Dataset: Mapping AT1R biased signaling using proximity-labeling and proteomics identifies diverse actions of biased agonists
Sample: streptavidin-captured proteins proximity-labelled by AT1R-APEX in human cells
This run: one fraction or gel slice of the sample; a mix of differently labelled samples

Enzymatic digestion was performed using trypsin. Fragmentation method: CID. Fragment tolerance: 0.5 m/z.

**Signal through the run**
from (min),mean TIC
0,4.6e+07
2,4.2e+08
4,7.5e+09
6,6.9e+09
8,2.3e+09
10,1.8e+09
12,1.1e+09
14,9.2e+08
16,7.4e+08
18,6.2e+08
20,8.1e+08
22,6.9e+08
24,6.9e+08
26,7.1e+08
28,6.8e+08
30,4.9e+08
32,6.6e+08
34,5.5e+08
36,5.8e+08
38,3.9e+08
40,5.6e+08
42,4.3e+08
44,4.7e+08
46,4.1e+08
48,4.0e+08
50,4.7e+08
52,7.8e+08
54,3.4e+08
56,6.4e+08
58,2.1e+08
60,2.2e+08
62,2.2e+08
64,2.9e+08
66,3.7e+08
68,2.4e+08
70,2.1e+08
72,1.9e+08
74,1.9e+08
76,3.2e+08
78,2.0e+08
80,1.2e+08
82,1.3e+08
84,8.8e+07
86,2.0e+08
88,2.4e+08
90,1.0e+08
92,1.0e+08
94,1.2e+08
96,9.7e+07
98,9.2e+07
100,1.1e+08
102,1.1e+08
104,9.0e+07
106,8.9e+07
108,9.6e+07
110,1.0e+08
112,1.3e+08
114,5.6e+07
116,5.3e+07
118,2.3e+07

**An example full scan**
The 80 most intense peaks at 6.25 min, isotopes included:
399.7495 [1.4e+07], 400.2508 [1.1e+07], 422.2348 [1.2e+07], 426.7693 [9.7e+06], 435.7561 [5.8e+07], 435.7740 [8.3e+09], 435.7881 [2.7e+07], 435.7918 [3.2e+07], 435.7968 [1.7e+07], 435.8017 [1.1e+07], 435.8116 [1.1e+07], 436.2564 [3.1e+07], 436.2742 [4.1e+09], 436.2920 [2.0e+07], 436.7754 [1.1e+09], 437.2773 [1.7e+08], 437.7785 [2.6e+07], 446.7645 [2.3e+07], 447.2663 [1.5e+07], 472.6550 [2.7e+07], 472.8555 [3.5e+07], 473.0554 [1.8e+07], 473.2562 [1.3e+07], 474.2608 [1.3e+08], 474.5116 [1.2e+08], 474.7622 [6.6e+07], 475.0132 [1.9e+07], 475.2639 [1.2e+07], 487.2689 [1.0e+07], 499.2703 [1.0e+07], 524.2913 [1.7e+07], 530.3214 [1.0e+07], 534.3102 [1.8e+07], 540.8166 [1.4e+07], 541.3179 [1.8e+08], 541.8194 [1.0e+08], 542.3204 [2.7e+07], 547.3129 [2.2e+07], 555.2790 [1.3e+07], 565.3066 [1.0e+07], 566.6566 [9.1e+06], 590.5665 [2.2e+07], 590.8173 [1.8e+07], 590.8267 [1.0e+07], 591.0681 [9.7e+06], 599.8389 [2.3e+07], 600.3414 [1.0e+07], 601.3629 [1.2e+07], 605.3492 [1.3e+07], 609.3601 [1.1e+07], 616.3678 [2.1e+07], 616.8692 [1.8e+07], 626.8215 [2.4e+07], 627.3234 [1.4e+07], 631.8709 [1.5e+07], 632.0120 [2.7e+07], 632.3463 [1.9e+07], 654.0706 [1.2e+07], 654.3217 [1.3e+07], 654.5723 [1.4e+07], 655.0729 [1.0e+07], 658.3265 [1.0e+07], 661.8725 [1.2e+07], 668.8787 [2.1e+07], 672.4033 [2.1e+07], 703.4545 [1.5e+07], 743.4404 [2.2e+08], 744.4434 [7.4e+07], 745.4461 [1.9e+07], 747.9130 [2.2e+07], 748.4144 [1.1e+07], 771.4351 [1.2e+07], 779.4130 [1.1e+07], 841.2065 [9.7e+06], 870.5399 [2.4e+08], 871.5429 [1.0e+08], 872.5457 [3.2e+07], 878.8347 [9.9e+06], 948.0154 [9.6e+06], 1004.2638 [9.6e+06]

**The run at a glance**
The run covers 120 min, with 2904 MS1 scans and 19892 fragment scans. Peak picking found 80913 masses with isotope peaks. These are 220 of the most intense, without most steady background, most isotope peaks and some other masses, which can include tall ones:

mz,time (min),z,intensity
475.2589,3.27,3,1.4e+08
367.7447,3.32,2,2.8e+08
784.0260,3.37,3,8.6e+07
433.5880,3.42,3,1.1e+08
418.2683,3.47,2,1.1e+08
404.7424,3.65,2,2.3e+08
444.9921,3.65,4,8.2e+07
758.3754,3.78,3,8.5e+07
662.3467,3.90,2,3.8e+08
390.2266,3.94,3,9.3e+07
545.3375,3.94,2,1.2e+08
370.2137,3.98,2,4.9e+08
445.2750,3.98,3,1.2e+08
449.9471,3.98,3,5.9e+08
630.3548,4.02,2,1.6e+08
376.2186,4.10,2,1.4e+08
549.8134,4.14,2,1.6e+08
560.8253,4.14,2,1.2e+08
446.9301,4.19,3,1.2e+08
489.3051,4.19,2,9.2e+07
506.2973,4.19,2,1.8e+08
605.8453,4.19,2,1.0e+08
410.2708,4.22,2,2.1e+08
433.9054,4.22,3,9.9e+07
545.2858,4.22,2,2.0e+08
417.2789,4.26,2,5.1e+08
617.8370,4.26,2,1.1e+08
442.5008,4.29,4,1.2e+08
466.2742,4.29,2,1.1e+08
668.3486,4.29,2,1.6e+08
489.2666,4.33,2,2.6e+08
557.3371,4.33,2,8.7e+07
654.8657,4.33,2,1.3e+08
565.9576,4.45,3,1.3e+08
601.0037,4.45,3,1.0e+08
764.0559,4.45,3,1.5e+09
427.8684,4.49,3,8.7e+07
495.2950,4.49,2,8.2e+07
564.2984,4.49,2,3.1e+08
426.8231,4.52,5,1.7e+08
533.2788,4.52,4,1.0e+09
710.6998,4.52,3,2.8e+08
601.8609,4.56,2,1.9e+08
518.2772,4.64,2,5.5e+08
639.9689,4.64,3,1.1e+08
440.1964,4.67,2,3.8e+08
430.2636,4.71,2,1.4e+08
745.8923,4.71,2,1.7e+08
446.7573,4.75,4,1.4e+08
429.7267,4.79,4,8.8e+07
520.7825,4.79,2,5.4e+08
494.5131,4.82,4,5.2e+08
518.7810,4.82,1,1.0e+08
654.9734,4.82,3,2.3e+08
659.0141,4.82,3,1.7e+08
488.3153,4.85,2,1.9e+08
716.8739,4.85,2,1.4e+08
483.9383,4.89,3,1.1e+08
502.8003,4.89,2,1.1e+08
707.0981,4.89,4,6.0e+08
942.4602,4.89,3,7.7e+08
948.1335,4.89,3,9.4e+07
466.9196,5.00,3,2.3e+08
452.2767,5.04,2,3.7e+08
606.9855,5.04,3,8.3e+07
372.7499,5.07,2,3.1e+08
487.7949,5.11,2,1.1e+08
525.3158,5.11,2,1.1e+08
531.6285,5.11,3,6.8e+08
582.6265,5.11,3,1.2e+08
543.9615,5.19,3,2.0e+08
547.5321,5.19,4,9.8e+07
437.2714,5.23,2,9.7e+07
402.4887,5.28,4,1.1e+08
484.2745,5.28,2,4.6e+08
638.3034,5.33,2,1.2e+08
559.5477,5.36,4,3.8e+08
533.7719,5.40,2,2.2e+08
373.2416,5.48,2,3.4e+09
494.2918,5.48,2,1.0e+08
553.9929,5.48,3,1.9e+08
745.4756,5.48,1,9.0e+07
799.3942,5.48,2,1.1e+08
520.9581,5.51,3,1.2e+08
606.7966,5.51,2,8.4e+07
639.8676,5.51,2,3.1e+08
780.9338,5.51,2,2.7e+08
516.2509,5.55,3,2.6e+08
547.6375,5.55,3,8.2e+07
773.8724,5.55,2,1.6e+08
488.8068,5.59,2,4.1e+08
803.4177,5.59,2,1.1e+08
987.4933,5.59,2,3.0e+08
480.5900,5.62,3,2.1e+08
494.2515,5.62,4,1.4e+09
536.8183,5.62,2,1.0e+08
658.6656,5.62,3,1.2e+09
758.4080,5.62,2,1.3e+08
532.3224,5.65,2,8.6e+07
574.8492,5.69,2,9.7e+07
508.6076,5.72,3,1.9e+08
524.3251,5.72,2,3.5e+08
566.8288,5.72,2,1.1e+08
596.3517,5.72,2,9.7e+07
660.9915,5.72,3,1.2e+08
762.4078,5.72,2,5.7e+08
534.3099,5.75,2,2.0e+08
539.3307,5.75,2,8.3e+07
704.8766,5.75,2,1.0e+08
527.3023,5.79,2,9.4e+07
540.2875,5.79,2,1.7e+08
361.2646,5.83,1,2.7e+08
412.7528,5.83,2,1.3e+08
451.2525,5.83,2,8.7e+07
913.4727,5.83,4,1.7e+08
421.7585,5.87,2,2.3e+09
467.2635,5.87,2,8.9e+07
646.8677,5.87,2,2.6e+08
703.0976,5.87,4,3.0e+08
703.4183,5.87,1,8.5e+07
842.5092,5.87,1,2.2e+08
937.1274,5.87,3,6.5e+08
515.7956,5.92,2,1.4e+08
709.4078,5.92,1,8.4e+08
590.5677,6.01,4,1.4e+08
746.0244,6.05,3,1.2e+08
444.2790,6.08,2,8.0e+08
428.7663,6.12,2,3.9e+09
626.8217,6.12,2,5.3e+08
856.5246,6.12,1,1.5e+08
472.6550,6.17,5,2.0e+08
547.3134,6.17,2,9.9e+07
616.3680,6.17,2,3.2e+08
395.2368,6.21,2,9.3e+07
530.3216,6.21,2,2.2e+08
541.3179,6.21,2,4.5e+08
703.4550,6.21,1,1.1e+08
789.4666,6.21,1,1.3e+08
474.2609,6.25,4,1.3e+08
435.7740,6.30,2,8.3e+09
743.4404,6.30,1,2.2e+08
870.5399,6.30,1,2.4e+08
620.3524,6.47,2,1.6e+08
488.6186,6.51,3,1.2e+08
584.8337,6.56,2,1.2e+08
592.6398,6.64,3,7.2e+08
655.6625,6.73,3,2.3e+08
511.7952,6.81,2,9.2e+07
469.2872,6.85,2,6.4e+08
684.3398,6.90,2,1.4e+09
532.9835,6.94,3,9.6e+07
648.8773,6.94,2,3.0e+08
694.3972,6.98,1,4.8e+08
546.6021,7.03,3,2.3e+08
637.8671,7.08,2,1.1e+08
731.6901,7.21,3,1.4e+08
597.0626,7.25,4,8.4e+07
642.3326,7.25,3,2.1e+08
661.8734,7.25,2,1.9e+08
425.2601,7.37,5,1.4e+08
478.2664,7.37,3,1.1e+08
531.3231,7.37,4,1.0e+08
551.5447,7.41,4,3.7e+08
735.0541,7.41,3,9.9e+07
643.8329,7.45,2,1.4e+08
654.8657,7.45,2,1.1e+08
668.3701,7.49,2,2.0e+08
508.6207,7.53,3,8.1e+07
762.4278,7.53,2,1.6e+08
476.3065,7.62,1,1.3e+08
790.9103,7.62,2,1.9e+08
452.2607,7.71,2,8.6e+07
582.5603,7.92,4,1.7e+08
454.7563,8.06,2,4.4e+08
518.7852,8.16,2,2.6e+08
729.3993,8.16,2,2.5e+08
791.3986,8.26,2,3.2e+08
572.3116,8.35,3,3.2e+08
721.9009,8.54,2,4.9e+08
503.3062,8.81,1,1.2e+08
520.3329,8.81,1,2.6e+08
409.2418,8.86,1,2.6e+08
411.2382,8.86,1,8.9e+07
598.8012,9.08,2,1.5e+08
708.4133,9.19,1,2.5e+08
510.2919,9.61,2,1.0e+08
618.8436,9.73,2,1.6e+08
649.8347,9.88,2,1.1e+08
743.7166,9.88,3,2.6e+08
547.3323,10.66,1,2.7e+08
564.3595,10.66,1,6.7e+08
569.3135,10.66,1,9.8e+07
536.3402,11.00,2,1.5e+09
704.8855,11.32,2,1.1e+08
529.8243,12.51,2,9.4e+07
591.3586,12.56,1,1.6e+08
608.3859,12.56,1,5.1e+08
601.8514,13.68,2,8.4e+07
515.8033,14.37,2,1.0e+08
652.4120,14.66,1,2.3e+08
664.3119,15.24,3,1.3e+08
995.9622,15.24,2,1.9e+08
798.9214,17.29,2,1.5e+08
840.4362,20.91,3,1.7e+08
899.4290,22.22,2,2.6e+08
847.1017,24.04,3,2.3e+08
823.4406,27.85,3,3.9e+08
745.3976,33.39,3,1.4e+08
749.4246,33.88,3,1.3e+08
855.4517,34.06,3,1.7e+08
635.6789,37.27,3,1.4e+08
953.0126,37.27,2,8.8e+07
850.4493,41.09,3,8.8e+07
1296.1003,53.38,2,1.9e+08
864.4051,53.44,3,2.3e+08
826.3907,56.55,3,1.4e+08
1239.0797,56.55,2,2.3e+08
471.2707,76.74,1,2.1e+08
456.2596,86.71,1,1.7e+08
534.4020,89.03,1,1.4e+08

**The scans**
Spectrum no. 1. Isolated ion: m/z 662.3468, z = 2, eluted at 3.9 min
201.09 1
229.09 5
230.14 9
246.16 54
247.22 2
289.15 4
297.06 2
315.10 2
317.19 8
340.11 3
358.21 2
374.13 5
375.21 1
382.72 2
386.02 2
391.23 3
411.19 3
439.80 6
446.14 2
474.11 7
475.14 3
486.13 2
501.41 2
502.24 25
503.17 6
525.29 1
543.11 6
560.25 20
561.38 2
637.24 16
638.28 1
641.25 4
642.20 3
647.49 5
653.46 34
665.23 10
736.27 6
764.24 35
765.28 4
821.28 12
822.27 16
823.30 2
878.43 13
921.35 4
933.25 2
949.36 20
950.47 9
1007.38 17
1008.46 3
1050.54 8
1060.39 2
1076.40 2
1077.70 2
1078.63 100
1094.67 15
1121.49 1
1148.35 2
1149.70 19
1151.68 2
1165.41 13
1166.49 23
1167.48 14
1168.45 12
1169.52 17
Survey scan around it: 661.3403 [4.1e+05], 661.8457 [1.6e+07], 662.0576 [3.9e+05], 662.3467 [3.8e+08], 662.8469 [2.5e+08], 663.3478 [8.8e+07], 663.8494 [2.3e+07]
Explained peaks: 246.16 (y2+) | 560.25 (y6+) | 822.27 (y8+) | 1007.38 (y10+) | 317.19 (b1+) | 374.13 (b2+) | 502.24 (b3+) | 665.23 (b4+) | 764.24 (b5+) | 821.28 (b6+) | 878.43 (b7+) | 949.36 (b8+) | 1078.63 (b9+) | 1149.70 (b10+) | 229.09 (y2-NH3+) | 486.13 (y5-NH3+) | 543.11 (y6-NH3+) | 641.25 (y7-H2O+) | 647.49 (b4-H2O+) | 1060.39 (b9-H2O+) | 289.15 (a1+) | 474.11 (a3+) | 637.24 (a4+) | 1050.54 (a9+) | 653.46 (precursor-H2O++) | 561.38 (y6+ iso1) | 765.28 (b5+ iso1) | 823.30 (y8+ iso1) | 1008.46 (y10+ iso1)
Top hit: (+229.16)-SGQYVGGAEAR
Confidence in the match: near certain, 99%
Alternative assignments: nothing close

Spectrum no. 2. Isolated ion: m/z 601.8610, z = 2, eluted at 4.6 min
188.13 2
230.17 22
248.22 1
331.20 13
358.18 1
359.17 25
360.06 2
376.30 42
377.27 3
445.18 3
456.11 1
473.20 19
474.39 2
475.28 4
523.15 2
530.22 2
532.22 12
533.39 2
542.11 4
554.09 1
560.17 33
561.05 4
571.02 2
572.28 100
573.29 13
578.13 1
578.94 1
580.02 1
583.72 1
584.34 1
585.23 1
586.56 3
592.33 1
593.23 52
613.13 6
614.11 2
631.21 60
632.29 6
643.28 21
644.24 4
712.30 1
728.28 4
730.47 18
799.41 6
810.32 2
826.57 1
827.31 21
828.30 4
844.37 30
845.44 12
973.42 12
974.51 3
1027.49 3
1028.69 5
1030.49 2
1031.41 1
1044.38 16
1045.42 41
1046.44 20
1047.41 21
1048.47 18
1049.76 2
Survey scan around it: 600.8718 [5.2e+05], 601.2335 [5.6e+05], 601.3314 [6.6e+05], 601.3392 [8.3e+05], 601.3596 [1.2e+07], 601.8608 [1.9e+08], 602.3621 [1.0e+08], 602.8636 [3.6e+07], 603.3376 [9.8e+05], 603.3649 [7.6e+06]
Explained peaks: 376.30 (y1+) | 475.28 (y2+) | 572.28 (y3+) | 643.28 (y4+) | 730.47 (y5+) | 844.37 (y6+) | 473.20 (b2+) | 560.17 (b3+) | 631.21 (b4+) | 728.28 (b5+) | 827.31 (b6+) | 456.11 (b2-NH3+) | 542.11 (b3-H2O+) | 613.13 (b4-H2O+) | 331.20 (a1+) | 445.18 (a2+) | 532.22 (a3+) | 799.41 (a6+) | 359.17 (b1+ or y1-NH3+) | 593.23 (precursor-H2O++) | 377.27 (y1+ iso1) | 474.39 (b2+ iso1) | 561.05 (b3+ iso1) | 573.29 (y3+ iso1) | 632.29 (b4+ iso1) | 644.24 (y4+ iso1) | 828.30 (b6+ iso1) | 845.44 (y6+ iso1)
Top hit: (+229.16)-ENSAPVK(+229.16)
Confidence in the match: near certain, 99%
Alternative assignments: nothing close

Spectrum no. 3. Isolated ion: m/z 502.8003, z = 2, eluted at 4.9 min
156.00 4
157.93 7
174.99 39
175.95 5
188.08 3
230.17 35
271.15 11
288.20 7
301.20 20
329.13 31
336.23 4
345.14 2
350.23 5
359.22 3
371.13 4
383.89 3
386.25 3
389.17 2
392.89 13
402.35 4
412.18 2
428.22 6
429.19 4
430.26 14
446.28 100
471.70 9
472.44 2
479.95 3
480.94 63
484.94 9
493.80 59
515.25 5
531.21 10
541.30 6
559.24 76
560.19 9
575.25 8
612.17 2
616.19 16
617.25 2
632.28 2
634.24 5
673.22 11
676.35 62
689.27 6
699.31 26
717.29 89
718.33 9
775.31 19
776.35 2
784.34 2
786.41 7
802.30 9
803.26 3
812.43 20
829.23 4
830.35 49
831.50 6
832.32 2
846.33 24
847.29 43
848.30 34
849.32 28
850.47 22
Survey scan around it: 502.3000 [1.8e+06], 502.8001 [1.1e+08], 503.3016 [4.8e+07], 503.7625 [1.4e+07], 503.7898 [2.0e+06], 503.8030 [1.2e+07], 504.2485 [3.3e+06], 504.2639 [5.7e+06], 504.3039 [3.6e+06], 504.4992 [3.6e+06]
Explained peaks: 174.99 (y1+) | 389.17 (y3+) | 446.28 (y4+) | 575.25 (y5+) | 676.35 (y6+) | 329.13 (b1+) | 430.26 (b2+) | 559.24 (b3+) | 616.19 (b4+) | 717.29 (b5+) | 830.35 (b6+) | 157.93 (y1-NH3+) | 271.15 (y2-NH3+) | 371.13 (y3-H2O+) | 428.22 (y4-H2O+) | 412.18 (b2-H2O+) | 541.30 (b3-H2O+) | 699.31 (b5-H2O+) | 812.43 (b6-H2O+) | 301.20 (a1+) | 531.21 (a3+) | 689.27 (a5+) | 493.80 (precursor-H2O++) | 560.19 (b3+ iso1) | 617.25 (b4+ iso1) | 718.33 (b5+ iso1) | 831.50 (b6+ iso1)
Top hit: (+229.16)-VTEGTIR
Confidence in the match: near certain, 99%
Alternative assignments: nothing close

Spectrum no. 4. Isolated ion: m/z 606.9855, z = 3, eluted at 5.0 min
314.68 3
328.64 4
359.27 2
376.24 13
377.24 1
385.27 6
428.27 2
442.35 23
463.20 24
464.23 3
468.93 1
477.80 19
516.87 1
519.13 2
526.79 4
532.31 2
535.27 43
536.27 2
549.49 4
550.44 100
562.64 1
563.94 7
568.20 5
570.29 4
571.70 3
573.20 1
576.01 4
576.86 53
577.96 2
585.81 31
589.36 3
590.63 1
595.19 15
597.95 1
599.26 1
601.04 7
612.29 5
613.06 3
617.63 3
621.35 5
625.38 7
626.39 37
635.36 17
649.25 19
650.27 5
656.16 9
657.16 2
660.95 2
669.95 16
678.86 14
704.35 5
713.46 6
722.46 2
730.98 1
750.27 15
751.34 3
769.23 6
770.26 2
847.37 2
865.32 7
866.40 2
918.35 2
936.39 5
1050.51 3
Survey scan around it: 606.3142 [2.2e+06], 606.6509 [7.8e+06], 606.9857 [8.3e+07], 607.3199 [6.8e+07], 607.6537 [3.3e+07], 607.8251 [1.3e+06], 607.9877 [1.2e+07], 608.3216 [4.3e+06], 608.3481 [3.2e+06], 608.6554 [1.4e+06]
Explained peaks: 376.24 (y1+) | 463.20 (y2+) | 550.44 (y3+) | 649.25 (y4+) | 750.27 (y5+) | 936.39 (y7+) | 1050.51 (y8+) | 656.16 (b3+) | 328.64 (b3++) | 769.23 (b4+) | 442.35 (b5++) | 477.80 (b6++) | 535.27 (b7++) | 585.81 (b8++) | 635.36 (b9++) | 678.86 (b10++) | 576.86 (b8-H2O++) | 626.39 (b9-H2O++) | 669.95 (b10-H2O++) | 377.24 (y1+ iso1) | 464.23 (y2+ iso1) | 650.27 (y4+ iso1) | 657.16 (b3+ iso1) | 770.26 (b4+ iso1)
Top hit: (+229.16)-EC(+57.02)HLNADTVSSK(+229.16)
Confidence in the match: near certain, 99%
Alternative assignments: nothing close

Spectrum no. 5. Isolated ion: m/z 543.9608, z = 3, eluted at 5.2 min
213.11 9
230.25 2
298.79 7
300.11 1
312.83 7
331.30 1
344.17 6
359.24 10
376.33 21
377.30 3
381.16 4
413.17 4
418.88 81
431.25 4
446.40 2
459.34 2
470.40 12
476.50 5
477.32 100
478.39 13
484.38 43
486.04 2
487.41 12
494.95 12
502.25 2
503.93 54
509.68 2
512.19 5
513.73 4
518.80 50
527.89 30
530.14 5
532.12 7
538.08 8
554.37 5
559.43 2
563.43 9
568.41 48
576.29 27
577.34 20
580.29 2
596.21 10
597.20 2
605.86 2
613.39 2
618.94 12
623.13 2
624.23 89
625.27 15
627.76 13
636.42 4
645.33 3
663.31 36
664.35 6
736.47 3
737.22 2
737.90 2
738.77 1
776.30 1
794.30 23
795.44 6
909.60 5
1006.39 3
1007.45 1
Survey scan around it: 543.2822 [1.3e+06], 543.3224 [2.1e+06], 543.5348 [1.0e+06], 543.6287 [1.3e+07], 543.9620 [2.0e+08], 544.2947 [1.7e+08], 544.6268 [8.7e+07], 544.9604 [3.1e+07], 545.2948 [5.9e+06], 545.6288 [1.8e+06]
Explained peaks: 376.33 (y1+) | 477.32 (y2+) | 576.29 (y3+) | 663.31 (y4+) | 794.30 (y5+) | 909.60 (y6+) | 1006.39 (y7+) | 503.93 (y7++) | 636.42 (y9++) | 487.41 (b2+) | 624.23 (b3+) | 312.83 (b3++) | 418.88 (b5++) | 484.38 (b6++) | 527.89 (b7++) | 645.33 (y4-H2O+) | 494.95 (y7-H2O++) | 563.43 (y8-H2O++) | 518.80 (b7-H2O++) | 568.41 (b8-H2O++) | 618.94 (b9-H2O++) | 596.21 (a3+) | 359.24 (b1+ or y1-NH3+) | 538.08 (precursor-H2O+++) | 377.30 (y1+ iso1) | 478.39 (y2+ iso1) | 625.27 (b3+ iso1) | 664.35 (y4+ iso1) | 795.44 (y5+ iso1) | 1007.45 (y7+ iso1)
Top hit: (+229.16)-EQHPDMSVTK(+229.16)
Confidence in the match: near certain, 99%
Alternative assignments: nothing close

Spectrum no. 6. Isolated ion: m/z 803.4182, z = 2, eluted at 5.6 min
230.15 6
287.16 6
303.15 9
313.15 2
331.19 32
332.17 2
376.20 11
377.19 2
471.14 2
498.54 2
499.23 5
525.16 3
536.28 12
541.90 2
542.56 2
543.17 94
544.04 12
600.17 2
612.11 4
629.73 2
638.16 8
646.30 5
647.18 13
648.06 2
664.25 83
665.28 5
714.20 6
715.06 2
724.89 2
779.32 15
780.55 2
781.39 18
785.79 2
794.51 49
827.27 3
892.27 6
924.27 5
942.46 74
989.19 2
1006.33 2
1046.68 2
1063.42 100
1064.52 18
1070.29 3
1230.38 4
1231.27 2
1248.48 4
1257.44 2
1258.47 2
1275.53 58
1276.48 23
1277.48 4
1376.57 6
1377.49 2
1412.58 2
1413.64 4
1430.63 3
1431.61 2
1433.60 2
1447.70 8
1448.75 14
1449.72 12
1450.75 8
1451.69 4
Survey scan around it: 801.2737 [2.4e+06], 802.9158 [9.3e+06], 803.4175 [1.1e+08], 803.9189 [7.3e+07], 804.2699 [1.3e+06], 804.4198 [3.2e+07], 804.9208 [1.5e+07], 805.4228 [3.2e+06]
Explained peaks: 376.20 (y1+) | 536.28 (y2+) | 664.25 (y3+) | 779.32 (y4+) | 892.27 (y5+) | 1006.33 (y6+) | 1063.42 (y7+) | 1275.53 (y9+) | 638.16 (y9++) | 331.19 (b1+) | 543.17 (b3+) | 714.20 (b5+) | 827.27 (b6+) | 942.46 (b7+) | 1230.38 (b9+) | 646.30 (y3-H2O+) | 647.18 (y3-NH3+) | 525.16 (b3-H2O+) | 924.27 (b7-H2O+) | 303.15 (a1+) | 794.51 (precursor-H2O++) | 377.19 (y1+ iso1) | 544.04 (b3+ iso1) | 648.06 (y3-NH3+ iso1) | 665.28 (y3+ iso1) | 715.06 (b5+ iso1) | 1064.52 (y7+ iso1) | 1231.27 (b9+ iso1) | 1276.48 (y9+ iso1)
Top hit: (+229.16)-TPDGNLDQC(+57.02)K(+229.16)
Confidence in the match: near certain, 99%
Alternative assignments: nothing close

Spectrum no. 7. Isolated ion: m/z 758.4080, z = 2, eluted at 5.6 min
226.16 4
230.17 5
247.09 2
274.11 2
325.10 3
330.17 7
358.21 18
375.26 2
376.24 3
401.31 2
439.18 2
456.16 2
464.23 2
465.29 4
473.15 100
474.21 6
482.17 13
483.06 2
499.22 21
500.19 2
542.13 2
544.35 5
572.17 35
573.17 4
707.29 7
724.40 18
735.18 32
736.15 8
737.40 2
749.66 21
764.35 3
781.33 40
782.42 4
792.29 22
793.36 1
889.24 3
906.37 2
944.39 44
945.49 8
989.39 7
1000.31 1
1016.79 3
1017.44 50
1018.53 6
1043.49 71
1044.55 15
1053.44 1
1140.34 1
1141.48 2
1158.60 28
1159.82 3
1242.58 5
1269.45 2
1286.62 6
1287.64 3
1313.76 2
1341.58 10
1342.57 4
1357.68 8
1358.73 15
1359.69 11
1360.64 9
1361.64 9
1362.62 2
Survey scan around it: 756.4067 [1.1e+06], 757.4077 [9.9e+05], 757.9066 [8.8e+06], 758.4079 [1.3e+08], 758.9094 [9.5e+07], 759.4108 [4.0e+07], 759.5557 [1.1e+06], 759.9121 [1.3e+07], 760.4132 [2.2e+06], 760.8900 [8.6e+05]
Explained peaks: 274.11 (y2+) | 499.22 (y4+) | 724.40 (y6+) | 781.33 (y7+) | 944.39 (y8+) | 1043.49 (y9+) | 1158.60 (y10+) | 358.21 (b1+) | 473.15 (b2+) | 572.17 (b3+) | 735.18 (b4+) | 792.29 (b5+) | 889.24 (b6+) | 1017.44 (b7+) | 1242.58 (b9+) | 1341.58 (b10+) | 482.17 (y4-NH3+) | 1141.48 (y10-NH3+) | 456.16 (b2-NH3+) | 330.17 (a1+) | 544.35 (a3+) | 989.39 (a7+) | 474.21 (b2+ iso1) | 483.06 (y4-NH3+ iso1) | 500.19 (y4+ iso1) | 573.17 (b3+ iso1) | 736.15 (b4+ iso1) | 782.42 (y7+ iso1) | 793.36 (b5+ iso1) | 945.49 (y8+ iso1) | 1018.53 (b7+ iso1) | 1044.55 (y9+ iso1) | 1342.57 (b10+ iso1)
Top hit: (+229.16)-QDVYGPQPQVR
Confidence in the match: near certain, 99%
Alternative assignments: nothing close

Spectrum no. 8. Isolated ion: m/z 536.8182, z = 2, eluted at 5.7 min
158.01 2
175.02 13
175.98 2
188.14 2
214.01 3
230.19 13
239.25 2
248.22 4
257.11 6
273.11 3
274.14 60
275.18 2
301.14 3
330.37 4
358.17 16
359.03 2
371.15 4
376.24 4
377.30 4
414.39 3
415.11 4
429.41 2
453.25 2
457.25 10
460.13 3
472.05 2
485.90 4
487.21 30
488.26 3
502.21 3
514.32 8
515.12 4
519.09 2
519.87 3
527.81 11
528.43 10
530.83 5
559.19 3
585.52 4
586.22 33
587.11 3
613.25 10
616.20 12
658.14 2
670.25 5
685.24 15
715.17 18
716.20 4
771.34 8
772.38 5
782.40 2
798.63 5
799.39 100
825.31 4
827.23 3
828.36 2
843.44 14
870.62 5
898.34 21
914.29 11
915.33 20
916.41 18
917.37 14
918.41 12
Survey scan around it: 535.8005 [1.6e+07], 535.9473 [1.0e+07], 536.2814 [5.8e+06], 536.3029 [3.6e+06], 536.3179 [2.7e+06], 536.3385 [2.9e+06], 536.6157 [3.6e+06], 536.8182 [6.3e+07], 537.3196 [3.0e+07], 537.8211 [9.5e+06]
Explained peaks: 175.02 (y1+) | 274.14 (y2+) | 460.13 (y4+) | 559.19 (y5+) | 301.14 (b1+) | 415.11 (b2+) | 514.32 (b3+) | 613.25 (b4+) | 670.25 (b5+) | 799.39 (b6+) | 898.34 (b7+) | 158.01 (y1-NH3+) | 257.11 (y2-NH3+) | 782.40 (b6-NH3+) | 273.11 (a1+) | 771.34 (a6+) | 527.81 (precursor-H2O++)
Top hit: (+229.16)-ANVVGEVR
Confidence in the match: very likely, 90%
Alternative assignments: nothing close

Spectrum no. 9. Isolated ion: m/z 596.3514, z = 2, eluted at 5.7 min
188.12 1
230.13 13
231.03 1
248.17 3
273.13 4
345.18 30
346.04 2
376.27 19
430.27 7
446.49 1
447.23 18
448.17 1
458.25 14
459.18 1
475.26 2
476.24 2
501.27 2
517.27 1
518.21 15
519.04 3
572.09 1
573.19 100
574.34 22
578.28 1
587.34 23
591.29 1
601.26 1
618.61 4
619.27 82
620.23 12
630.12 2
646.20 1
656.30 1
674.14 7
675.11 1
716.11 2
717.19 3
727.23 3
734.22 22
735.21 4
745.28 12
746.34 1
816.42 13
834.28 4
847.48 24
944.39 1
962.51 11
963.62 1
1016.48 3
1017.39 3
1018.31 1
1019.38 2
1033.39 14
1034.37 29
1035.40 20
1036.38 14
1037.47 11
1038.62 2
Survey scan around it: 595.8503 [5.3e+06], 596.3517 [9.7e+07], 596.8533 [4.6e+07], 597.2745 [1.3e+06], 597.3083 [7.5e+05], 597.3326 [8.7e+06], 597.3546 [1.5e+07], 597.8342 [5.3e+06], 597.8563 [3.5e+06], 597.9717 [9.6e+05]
Explained peaks: 376.27 (y1+) | 447.23 (y2+) | 518.21 (y3+) | 619.27 (y4+) | 734.22 (y5+) | 847.48 (y6+) | 345.18 (b1+) | 458.25 (b2+) | 573.19 (b3+) | 674.14 (b4+) | 745.28 (b5+) | 816.42 (b6+) | 727.23 (b5-H2O+) | 587.34 (precursor-H2O++) | 448.17 (y2+ iso1) | 459.18 (b2+ iso1) | 519.04 (y3+ iso1) | 574.34 (b3+ iso1) | 620.23 (y4+ iso1) | 675.11 (b4+ iso1) | 735.21 (y5+ iso1) | 746.34 (b5+ iso1)
Top hit: (+229.16)-DIDTAAK(+229.16)
Confidence in the match: near certain, 99%
Alternative assignments: nothing close

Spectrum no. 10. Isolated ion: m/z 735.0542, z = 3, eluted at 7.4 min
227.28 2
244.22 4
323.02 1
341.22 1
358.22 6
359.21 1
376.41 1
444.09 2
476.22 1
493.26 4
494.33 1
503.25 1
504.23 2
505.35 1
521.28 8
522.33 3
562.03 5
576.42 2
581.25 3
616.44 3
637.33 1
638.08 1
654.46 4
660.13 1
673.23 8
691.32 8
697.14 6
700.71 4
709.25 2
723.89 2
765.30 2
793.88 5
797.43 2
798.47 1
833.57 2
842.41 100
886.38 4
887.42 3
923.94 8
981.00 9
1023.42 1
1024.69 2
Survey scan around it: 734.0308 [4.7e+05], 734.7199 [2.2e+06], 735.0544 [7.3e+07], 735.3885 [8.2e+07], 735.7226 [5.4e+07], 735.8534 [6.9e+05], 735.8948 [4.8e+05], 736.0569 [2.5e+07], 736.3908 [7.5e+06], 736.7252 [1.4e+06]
Explained peaks: 673.23 (y10++) | 923.94 (y15++) | 981.00 (y16++) | 244.22 (b2+) | 358.22 (b3+) | 521.28 (b4+) | 493.26 (a4+) | 842.41 (y14++ or b8-NH3+) | 359.21 (b3+ iso1)
Top hit: DQNYPGAIAIHHPNVAEK(+229.16)
Confidence in the match: near certain, 99%
Alternative assignments: nothing close

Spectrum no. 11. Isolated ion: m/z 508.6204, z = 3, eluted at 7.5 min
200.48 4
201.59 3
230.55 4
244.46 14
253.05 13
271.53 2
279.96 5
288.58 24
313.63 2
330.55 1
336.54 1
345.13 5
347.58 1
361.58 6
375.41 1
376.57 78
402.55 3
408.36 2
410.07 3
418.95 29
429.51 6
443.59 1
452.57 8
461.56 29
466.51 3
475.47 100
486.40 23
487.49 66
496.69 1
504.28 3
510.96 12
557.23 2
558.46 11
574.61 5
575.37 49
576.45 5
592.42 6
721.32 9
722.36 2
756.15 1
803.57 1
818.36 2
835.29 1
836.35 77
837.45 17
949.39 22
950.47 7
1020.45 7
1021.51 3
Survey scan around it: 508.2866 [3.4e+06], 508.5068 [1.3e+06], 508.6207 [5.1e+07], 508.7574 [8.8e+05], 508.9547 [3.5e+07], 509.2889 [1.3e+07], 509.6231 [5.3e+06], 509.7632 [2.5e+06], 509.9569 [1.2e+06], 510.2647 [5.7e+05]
Explained peaks: 376.57 (y1+) | 504.28 (y2+) | 253.05 (y2++) | 575.37 (y3+) | 288.58 (y3++) | 402.55 (y5++) | 592.42 (b3+) | 721.32 (b4+) | 836.35 (b5+) | 418.95 (b5++) | 949.39 (b6+) | 475.47 (b6++) | 1020.45 (b7+) | 510.96 (b7++) | 486.40 (y2-H2O+) | 558.46 (y3-NH3+) | 576.45 (y3+ iso1) | 722.36 (b4+ iso1) | 837.45 (b5+ iso1) | 950.47 (b6+ iso1) | 1021.51 (b7+ iso1)
Top hit: (+229.16)-AQYEDIAQK(+229.16)
Confidence in the match: near certain, 99%
Alternative assignments: nothing close

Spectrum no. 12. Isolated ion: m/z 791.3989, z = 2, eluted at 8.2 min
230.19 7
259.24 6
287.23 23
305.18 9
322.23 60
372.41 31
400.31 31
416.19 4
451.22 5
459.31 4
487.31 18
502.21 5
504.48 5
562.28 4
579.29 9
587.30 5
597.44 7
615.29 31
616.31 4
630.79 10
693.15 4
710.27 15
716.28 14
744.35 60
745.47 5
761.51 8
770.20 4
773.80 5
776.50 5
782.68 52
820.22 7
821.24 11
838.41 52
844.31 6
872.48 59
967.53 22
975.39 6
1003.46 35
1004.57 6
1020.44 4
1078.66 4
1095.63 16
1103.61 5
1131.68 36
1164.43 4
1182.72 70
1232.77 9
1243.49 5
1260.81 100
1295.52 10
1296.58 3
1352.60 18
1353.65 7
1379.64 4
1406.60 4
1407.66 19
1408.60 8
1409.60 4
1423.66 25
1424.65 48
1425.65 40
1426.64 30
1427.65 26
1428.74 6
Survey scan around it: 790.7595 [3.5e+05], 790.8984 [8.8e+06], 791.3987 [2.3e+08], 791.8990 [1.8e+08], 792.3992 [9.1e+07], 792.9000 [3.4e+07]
Explained peaks: 322.23 (y2+) | 451.22 (y3+) | 579.29 (y4+) | 710.27 (y5+) | 838.41 (y6+) | 967.53 (y7+) | 1095.63 (y8+) | 1182.72 (y9+) | 1295.52 (y10+) | 287.23 (b1+) | 400.31 (b2+) | 487.31 (b3+) | 615.29 (b4+) | 744.35 (b5+) | 872.48 (b6+) | 1003.46 (b7+) | 1131.68 (b8+) | 1260.81 (b9+) | 1407.66 (b10+) | 305.18 (y2-NH3+) | 562.28 (y4-NH3+) | 821.24 (y6-NH3+) | 1164.43 (y9-H2O+) | 597.44 (b4-H2O+) | 1243.49 (b9-NH3+) | 259.24 (a1+) | 372.41 (a2+) | 459.31 (a3+) | 587.30 (a4+) | 1103.61 (a8+) | 1232.77 (a9+) | 1379.64 (a10+) | 782.68 (precursor-H2O++) | 616.31 (b4+ iso1) | 745.47 (b5+ iso1) | 1004.57 (b7+ iso1) | 1296.58 (y10+ iso1) | 1408.60 (b10+ iso1)
Top hit: (+229.16)-GISQEQMQEFR
Confidence in the match: near certain, 99%
Alternative assignments: nothing close

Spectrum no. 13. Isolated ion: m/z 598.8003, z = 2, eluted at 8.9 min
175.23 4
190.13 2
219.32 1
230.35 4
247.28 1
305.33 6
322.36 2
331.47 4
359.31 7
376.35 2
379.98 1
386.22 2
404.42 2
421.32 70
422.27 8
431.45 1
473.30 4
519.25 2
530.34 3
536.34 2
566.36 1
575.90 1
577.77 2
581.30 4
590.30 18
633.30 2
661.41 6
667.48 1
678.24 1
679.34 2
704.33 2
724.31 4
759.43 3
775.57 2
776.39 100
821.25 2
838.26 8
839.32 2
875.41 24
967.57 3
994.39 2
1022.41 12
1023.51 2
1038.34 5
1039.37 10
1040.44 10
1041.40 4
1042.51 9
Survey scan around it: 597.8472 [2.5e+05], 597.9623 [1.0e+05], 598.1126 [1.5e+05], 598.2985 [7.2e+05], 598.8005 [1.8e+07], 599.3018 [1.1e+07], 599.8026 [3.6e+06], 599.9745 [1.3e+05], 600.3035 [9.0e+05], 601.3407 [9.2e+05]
Explained peaks: 175.23 (y1+) | 322.36 (y2+) | 421.32 (y3+) | 724.31 (y6+) | 838.26 (y7+) | 359.31 (b1+) | 473.30 (b2+) | 530.34 (b3+) | 661.41 (b4+) | 776.39 (b5+) | 875.41 (b6+) | 1022.41 (b7+) | 305.33 (y2-NH3+) | 404.42 (y3-NH3+) | 759.43 (b5-NH3+) | 422.27 (y3+ iso1) | 839.32 (y7+ iso1) | 1023.51 (b7+ iso1)
Top hit: (+229.16)-ENGMDVFR
Confidence in the match: near certain, 99%
Alternative assignments: nothing close

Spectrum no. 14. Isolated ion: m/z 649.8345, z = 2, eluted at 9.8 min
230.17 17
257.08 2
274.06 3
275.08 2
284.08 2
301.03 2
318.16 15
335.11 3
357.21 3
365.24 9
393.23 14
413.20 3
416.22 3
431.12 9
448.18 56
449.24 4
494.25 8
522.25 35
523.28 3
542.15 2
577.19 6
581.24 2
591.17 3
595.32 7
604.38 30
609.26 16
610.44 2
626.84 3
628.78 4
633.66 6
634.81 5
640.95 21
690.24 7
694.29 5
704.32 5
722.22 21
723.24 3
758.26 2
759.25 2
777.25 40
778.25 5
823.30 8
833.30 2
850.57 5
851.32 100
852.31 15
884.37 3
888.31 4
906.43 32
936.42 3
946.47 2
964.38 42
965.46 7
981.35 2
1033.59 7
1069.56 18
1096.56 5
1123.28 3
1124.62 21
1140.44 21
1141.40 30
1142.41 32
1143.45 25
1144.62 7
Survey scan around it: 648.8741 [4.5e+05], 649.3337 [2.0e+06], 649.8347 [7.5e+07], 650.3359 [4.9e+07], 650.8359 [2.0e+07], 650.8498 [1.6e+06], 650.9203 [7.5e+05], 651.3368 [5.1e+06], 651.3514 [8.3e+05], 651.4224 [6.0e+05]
Explained peaks: 335.11 (y2+) | 448.18 (y3+) | 577.19 (y4+) | 690.24 (y5+) | 777.25 (y6+) | 906.43 (y7+) | 393.23 (b1+) | 522.25 (b2+) | 609.26 (b3+) | 722.22 (b4+) | 851.32 (b5+) | 964.38 (b6+) | 1124.62 (b7+) | 318.16 (y2-NH3+) | 431.12 (y3-NH3+) | 888.31 (y7-H2O+) | 591.17 (b3-H2O+) | 704.32 (b4-H2O+) | 833.30 (b5-H2O+) | 946.47 (b6-H2O+) | 365.24 (a1+) | 494.25 (a2+) | 581.24 (a3+) | 823.30 (a5+) | 1096.56 (a7+) | 640.95 (precursor-H2O++) | 449.24 (y3+ iso1) | 523.28 (b2+ iso1) | 610.44 (b3+ iso1) | 723.24 (b4+ iso1) | 778.25 (y6+ iso1) | 852.31 (b5+ iso1) | 965.46 (b6+ iso1)
Top hit: (+229.16)-YESLELC(+57.02)R
Confidence in the match: near certain, 99%
Alternative assignments: nothing close

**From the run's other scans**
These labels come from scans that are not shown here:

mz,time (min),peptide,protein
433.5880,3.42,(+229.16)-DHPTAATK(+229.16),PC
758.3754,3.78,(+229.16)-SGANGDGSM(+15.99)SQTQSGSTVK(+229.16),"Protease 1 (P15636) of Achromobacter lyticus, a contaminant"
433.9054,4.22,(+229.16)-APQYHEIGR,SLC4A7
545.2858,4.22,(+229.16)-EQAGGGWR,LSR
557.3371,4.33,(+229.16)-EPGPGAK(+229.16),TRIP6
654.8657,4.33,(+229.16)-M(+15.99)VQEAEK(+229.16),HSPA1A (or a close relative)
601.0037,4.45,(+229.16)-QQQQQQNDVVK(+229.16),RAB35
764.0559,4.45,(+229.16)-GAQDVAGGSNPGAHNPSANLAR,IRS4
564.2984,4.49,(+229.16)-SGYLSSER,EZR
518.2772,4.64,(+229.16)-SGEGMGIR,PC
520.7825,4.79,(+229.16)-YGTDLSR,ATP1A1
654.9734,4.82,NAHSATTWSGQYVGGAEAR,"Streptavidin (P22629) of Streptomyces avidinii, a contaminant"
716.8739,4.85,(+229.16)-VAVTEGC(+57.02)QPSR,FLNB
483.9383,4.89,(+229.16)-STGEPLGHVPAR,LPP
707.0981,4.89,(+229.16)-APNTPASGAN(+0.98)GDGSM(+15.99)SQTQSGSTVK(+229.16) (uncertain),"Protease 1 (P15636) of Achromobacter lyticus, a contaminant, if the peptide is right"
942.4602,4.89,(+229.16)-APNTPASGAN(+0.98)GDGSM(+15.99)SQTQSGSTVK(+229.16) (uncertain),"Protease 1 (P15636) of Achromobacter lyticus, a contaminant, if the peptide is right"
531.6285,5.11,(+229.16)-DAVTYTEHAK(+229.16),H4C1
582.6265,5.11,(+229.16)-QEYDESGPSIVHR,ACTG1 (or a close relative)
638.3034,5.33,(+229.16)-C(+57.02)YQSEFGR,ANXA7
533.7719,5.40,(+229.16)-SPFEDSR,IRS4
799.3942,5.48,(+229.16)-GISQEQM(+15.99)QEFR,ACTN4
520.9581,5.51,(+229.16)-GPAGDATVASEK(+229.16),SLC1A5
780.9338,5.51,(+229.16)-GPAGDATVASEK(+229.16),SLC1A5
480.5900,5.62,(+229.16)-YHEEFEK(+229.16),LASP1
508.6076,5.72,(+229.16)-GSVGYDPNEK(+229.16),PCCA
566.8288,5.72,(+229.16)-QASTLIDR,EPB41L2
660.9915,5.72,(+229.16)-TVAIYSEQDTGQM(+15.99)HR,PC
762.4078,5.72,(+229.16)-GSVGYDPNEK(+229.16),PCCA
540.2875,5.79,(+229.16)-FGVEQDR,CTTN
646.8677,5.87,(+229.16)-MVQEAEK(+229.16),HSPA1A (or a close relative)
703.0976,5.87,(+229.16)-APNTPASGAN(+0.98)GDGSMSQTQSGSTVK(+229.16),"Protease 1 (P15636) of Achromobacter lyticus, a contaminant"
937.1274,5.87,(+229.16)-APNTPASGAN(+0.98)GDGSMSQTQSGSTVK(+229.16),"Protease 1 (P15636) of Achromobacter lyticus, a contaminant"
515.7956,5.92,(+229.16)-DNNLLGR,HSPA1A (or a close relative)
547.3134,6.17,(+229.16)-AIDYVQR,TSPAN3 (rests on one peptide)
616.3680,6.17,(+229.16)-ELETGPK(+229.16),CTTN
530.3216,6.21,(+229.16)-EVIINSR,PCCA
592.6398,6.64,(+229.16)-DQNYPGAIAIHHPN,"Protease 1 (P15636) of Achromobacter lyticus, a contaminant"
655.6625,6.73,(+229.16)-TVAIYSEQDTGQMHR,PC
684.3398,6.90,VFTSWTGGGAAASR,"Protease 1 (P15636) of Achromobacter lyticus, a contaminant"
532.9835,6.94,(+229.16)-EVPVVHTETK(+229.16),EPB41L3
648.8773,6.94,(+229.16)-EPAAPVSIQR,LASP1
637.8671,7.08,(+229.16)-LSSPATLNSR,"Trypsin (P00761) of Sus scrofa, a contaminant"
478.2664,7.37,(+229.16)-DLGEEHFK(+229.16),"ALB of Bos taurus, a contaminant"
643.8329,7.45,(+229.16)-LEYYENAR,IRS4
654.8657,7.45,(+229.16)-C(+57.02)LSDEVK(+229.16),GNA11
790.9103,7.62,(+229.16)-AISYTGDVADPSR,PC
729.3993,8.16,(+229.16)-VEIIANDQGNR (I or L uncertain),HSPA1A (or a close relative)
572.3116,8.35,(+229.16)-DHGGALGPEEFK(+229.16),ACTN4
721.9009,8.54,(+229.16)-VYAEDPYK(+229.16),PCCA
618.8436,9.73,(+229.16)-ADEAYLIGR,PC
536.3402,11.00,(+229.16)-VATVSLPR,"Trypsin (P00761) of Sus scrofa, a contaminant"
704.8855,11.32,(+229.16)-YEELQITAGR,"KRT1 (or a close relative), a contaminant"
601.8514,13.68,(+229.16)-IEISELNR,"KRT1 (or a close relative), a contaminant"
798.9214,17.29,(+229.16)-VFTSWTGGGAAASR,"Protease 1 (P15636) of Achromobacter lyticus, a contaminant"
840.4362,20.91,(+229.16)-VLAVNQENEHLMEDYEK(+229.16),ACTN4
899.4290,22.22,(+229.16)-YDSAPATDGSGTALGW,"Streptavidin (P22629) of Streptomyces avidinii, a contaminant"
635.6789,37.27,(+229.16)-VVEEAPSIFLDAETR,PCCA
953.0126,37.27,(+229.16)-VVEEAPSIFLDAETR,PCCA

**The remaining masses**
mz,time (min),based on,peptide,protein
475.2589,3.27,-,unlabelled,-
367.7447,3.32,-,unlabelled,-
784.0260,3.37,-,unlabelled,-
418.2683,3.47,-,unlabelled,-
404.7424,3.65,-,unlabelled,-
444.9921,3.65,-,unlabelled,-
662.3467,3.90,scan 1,(+229.16)-SGQYVGGAEAR,"Streptavidin (P22629) of Streptomyces avidinii, a contaminant"
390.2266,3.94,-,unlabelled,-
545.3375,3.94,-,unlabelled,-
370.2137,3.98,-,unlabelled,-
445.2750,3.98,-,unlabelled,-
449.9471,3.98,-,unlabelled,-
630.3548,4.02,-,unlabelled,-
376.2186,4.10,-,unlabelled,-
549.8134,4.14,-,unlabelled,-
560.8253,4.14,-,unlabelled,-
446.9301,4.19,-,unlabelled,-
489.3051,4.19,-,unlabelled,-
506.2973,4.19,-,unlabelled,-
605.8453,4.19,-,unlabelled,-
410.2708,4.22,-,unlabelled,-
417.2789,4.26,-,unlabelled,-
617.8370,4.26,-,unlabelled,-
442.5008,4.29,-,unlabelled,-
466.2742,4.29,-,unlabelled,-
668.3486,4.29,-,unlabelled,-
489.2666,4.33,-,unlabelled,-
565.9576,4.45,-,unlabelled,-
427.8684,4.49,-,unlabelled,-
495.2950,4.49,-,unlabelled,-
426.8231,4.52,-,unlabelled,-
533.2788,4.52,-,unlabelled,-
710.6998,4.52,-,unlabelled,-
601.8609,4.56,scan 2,(+229.16)-ENSAPVK(+229.16),CASK
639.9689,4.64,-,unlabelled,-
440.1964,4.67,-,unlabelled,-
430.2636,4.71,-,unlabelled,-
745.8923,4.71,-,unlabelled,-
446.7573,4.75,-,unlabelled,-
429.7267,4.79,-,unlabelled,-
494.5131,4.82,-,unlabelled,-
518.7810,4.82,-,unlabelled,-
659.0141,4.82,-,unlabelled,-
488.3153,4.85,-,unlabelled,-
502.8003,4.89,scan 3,(+229.16)-VTEGTIR,EPB41L2
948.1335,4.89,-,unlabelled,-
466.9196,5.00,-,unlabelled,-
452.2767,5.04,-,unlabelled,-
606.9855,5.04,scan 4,(+229.16)-EC(+57.02)HLNADTVSSK(+229.16),AP2B1
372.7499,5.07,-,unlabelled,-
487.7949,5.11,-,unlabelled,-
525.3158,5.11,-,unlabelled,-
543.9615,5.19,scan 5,(+229.16)-EQHPDMSVTK(+229.16),EPB41L3 (or a close relative)
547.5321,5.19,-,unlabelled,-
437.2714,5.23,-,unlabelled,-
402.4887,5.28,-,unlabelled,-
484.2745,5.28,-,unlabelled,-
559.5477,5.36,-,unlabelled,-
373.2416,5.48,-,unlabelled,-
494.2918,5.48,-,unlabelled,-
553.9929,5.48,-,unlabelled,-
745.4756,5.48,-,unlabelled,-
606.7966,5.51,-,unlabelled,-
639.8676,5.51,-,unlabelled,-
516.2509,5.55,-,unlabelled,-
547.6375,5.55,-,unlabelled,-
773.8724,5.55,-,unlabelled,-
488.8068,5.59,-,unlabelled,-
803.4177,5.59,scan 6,(+229.16)-TPDGNLDQC(+57.02)K(+229.16),SLC7A1
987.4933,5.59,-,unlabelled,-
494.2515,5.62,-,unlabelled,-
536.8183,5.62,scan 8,(+229.16)-ANVVGEVR,SEC16A
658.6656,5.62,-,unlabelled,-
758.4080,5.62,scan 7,(+229.16)-QDVYGPQPQVR,CTNND1
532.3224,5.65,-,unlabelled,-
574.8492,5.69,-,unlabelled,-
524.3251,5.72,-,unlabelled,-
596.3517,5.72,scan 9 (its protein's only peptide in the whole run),(+229.16)-DIDTAAK(+229.16),ATP5MC1 (or a close relative) (rests on one peptide)
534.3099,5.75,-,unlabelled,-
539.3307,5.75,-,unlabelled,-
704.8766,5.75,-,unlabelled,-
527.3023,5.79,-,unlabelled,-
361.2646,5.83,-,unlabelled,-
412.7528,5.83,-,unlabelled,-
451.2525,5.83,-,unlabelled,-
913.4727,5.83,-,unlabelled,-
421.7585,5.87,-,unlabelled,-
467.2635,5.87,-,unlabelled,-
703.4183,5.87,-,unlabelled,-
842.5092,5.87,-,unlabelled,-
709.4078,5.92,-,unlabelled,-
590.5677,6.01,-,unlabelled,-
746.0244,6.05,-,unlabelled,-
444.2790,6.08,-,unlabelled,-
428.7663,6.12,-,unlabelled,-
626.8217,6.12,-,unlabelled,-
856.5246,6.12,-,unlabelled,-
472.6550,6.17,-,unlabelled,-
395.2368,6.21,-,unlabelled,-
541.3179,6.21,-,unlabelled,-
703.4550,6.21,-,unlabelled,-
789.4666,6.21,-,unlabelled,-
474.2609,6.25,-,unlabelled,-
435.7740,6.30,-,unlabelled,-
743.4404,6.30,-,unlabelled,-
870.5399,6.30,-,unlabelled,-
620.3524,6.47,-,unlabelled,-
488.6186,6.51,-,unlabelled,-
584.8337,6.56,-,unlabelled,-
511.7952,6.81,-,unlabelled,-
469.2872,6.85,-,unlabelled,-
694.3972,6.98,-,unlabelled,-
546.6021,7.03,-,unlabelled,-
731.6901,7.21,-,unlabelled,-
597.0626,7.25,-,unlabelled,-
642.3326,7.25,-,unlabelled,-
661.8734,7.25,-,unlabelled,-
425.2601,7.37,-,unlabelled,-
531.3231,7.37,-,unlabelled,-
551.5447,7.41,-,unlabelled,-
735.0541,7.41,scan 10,DQNYPGAIAIHHPNVAEK(+229.16),"Protease 1 (P15636) of Achromobacter lyticus, a contaminant"
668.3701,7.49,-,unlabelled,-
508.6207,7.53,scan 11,(+229.16)-AQYEDIAQK(+229.16),"KRT1 (or a close relative), a contaminant"
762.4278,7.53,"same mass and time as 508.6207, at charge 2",(+229.16)-AQYEDIAQK(+229.16),"KRT1 (or a close relative), a contaminant"
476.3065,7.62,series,"likely an ethoxylated polymer, one of a series 44.026 Da apart in neutral mass",-
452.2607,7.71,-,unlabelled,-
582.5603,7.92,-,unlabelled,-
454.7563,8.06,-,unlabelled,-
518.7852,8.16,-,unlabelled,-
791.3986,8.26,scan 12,(+229.16)-GISQEQMQEFR,ACTN4
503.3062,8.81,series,"likely an ethoxylated polymer, one of a series 44.026 Da apart in neutral mass",-
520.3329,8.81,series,"likely an ethoxylated polymer, one of a series 44.026 Da apart in neutral mass",-
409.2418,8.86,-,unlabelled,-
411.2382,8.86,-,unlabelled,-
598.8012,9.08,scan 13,(+229.16)-ENGMDVFR,PC
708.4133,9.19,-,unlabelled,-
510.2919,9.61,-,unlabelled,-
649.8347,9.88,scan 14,(+229.16)-YESLELC(+57.02)R,CLTC
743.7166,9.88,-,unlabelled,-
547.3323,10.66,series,"likely an ethoxylated polymer, one of a series 44.026 Da apart in neutral mass",-
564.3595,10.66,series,"likely an ethoxylated polymer, one of a series 44.026 Da apart in neutral mass",-
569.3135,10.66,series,"likely an ethoxylated polymer, one of a series 44.026 Da apart in neutral mass",-
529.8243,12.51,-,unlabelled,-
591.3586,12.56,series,"likely an ethoxylated polymer, one of a series 44.026 Da apart in neutral mass",-
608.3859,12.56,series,"likely an ethoxylated polymer, one of a series 44.026 Da apart in neutral mass",-
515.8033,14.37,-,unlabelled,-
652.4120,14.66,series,"likely an ethoxylated polymer, one of a series 44.026 Da apart in neutral mass",-
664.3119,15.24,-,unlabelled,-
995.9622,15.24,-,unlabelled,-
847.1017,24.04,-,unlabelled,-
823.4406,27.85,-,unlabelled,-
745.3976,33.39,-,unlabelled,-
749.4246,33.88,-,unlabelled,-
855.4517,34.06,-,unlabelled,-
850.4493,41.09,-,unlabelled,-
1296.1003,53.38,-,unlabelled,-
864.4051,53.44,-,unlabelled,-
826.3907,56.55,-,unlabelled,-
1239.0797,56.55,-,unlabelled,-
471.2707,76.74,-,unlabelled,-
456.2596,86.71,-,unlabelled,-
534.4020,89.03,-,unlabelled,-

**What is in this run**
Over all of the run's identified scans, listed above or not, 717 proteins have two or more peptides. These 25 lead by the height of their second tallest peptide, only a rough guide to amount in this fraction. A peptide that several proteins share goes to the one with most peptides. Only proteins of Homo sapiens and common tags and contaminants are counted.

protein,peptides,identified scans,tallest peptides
"Protease 1 (P15636, Achromobacter lyticus), a common contaminant",22,51,1.4e+09 7.7e+08 7.2e+08
"Pyruvate carboxylase, mitochondrial (PC, P11498)",68,133,5.5e+08 5.0e+08 2.3e+08
"Propionyl-CoA carboxylase alpha chain, mitochondrial (PCCA, P05165)",47,66,5.7e+08 4.9e+08 2.2e+08
"Alpha-actinin-4 (ACTN4, O43707)",40,67,3.2e+08 3.2e+08 1.7e+08
"Streptavidin (P22629, Streptomyces avidinii), a common contaminant",17,24,3.8e+08 2.6e+08 2.3e+08
"Heat shock 70 kDa protein 1A (HSPA1A, P0DMV8)",17,19,2.6e+08 2.5e+08 1.8e+08
"Insulin receptor substrate 4 (IRS4, O14654)",30,66,1.5e+09 2.2e+08 1.4e+08
"LIM and SH3 domain protein 1 (LASP1, Q14847)",4,6,3.0e+08 2.1e+08 5.8e+06
"Src substrate cortactin (CTTN, Q14247)",11,12,3.2e+08 1.7e+08 1.0e+07
"Clathrin heavy chain 1 (CLTC, Q00610)",44,46,1.5e+08 1.4e+08 1.1e+08
"Actin, cytoplasmic 2 (ACTG1, P63261)",23,36,1.5e+08 1.2e+08 6.8e+07
"Band 4.1-like protein 2 (EPB41L2, O43491)",22,29,1.1e+08 1.1e+08 5.9e+07
"Trypsin (P00761, Sus scrofa), a common contaminant",9,21,1.5e+09 1.1e+08 1.7e+07
"Band 4.1-like protein 3 (EPB41L3, Q9Y2J2)",11,12,2.0e+08 9.6e+07 1.3e+07
"Keratin, type II cytoskeletal 1 (KRT1, P04264), a common contaminant",22,27,1.1e+08 8.4e+07 8.1e+07
"Annexin A7 (ANXA7, P20073)",7,7,1.2e+08 8.0e+07 2.3e+07
"Keratin, type I cytoskeletal 10 (KRT10, P13645), a common contaminant",14,16,1.6e+08 7.9e+07 3.7e+07
"Ezrin (EZR, P15311)",18,29,3.1e+08 6.6e+07 5.8e+07
"Acetyl-CoA carboxylase 1 (ACACA, Q13085)",57,69,1.0e+08 6.5e+07 4.4e+07
"Elongation factor 2 (EEF2, P13639)",11,13,7.5e+07 5.9e+07 9.7e+06
"Sodium/potassium-transporting ATPase subunit alpha-1 (ATP1A1, P05023)",31,45,5.4e+08 5.8e+07 2.8e+07
"Heat shock protein HSP 90-alpha (HSP90AA1, P07900)",12,12,5.9e+07 5.6e+07 3.8e+07
"Ephrin-B1 (EFNB1, P98172)",4,4,7.6e+07 5.5e+07 1.6e+06
"Keratin, type I cytoskeletal 9 (KRT9, P35527), a common contaminant",12,13,7.4e+07 5.3e+07 1.7e+07
"Alpha-actinin-1 (ACTN1, P12814)",11,15,5.4e+07 5.2e+07 4.6e+07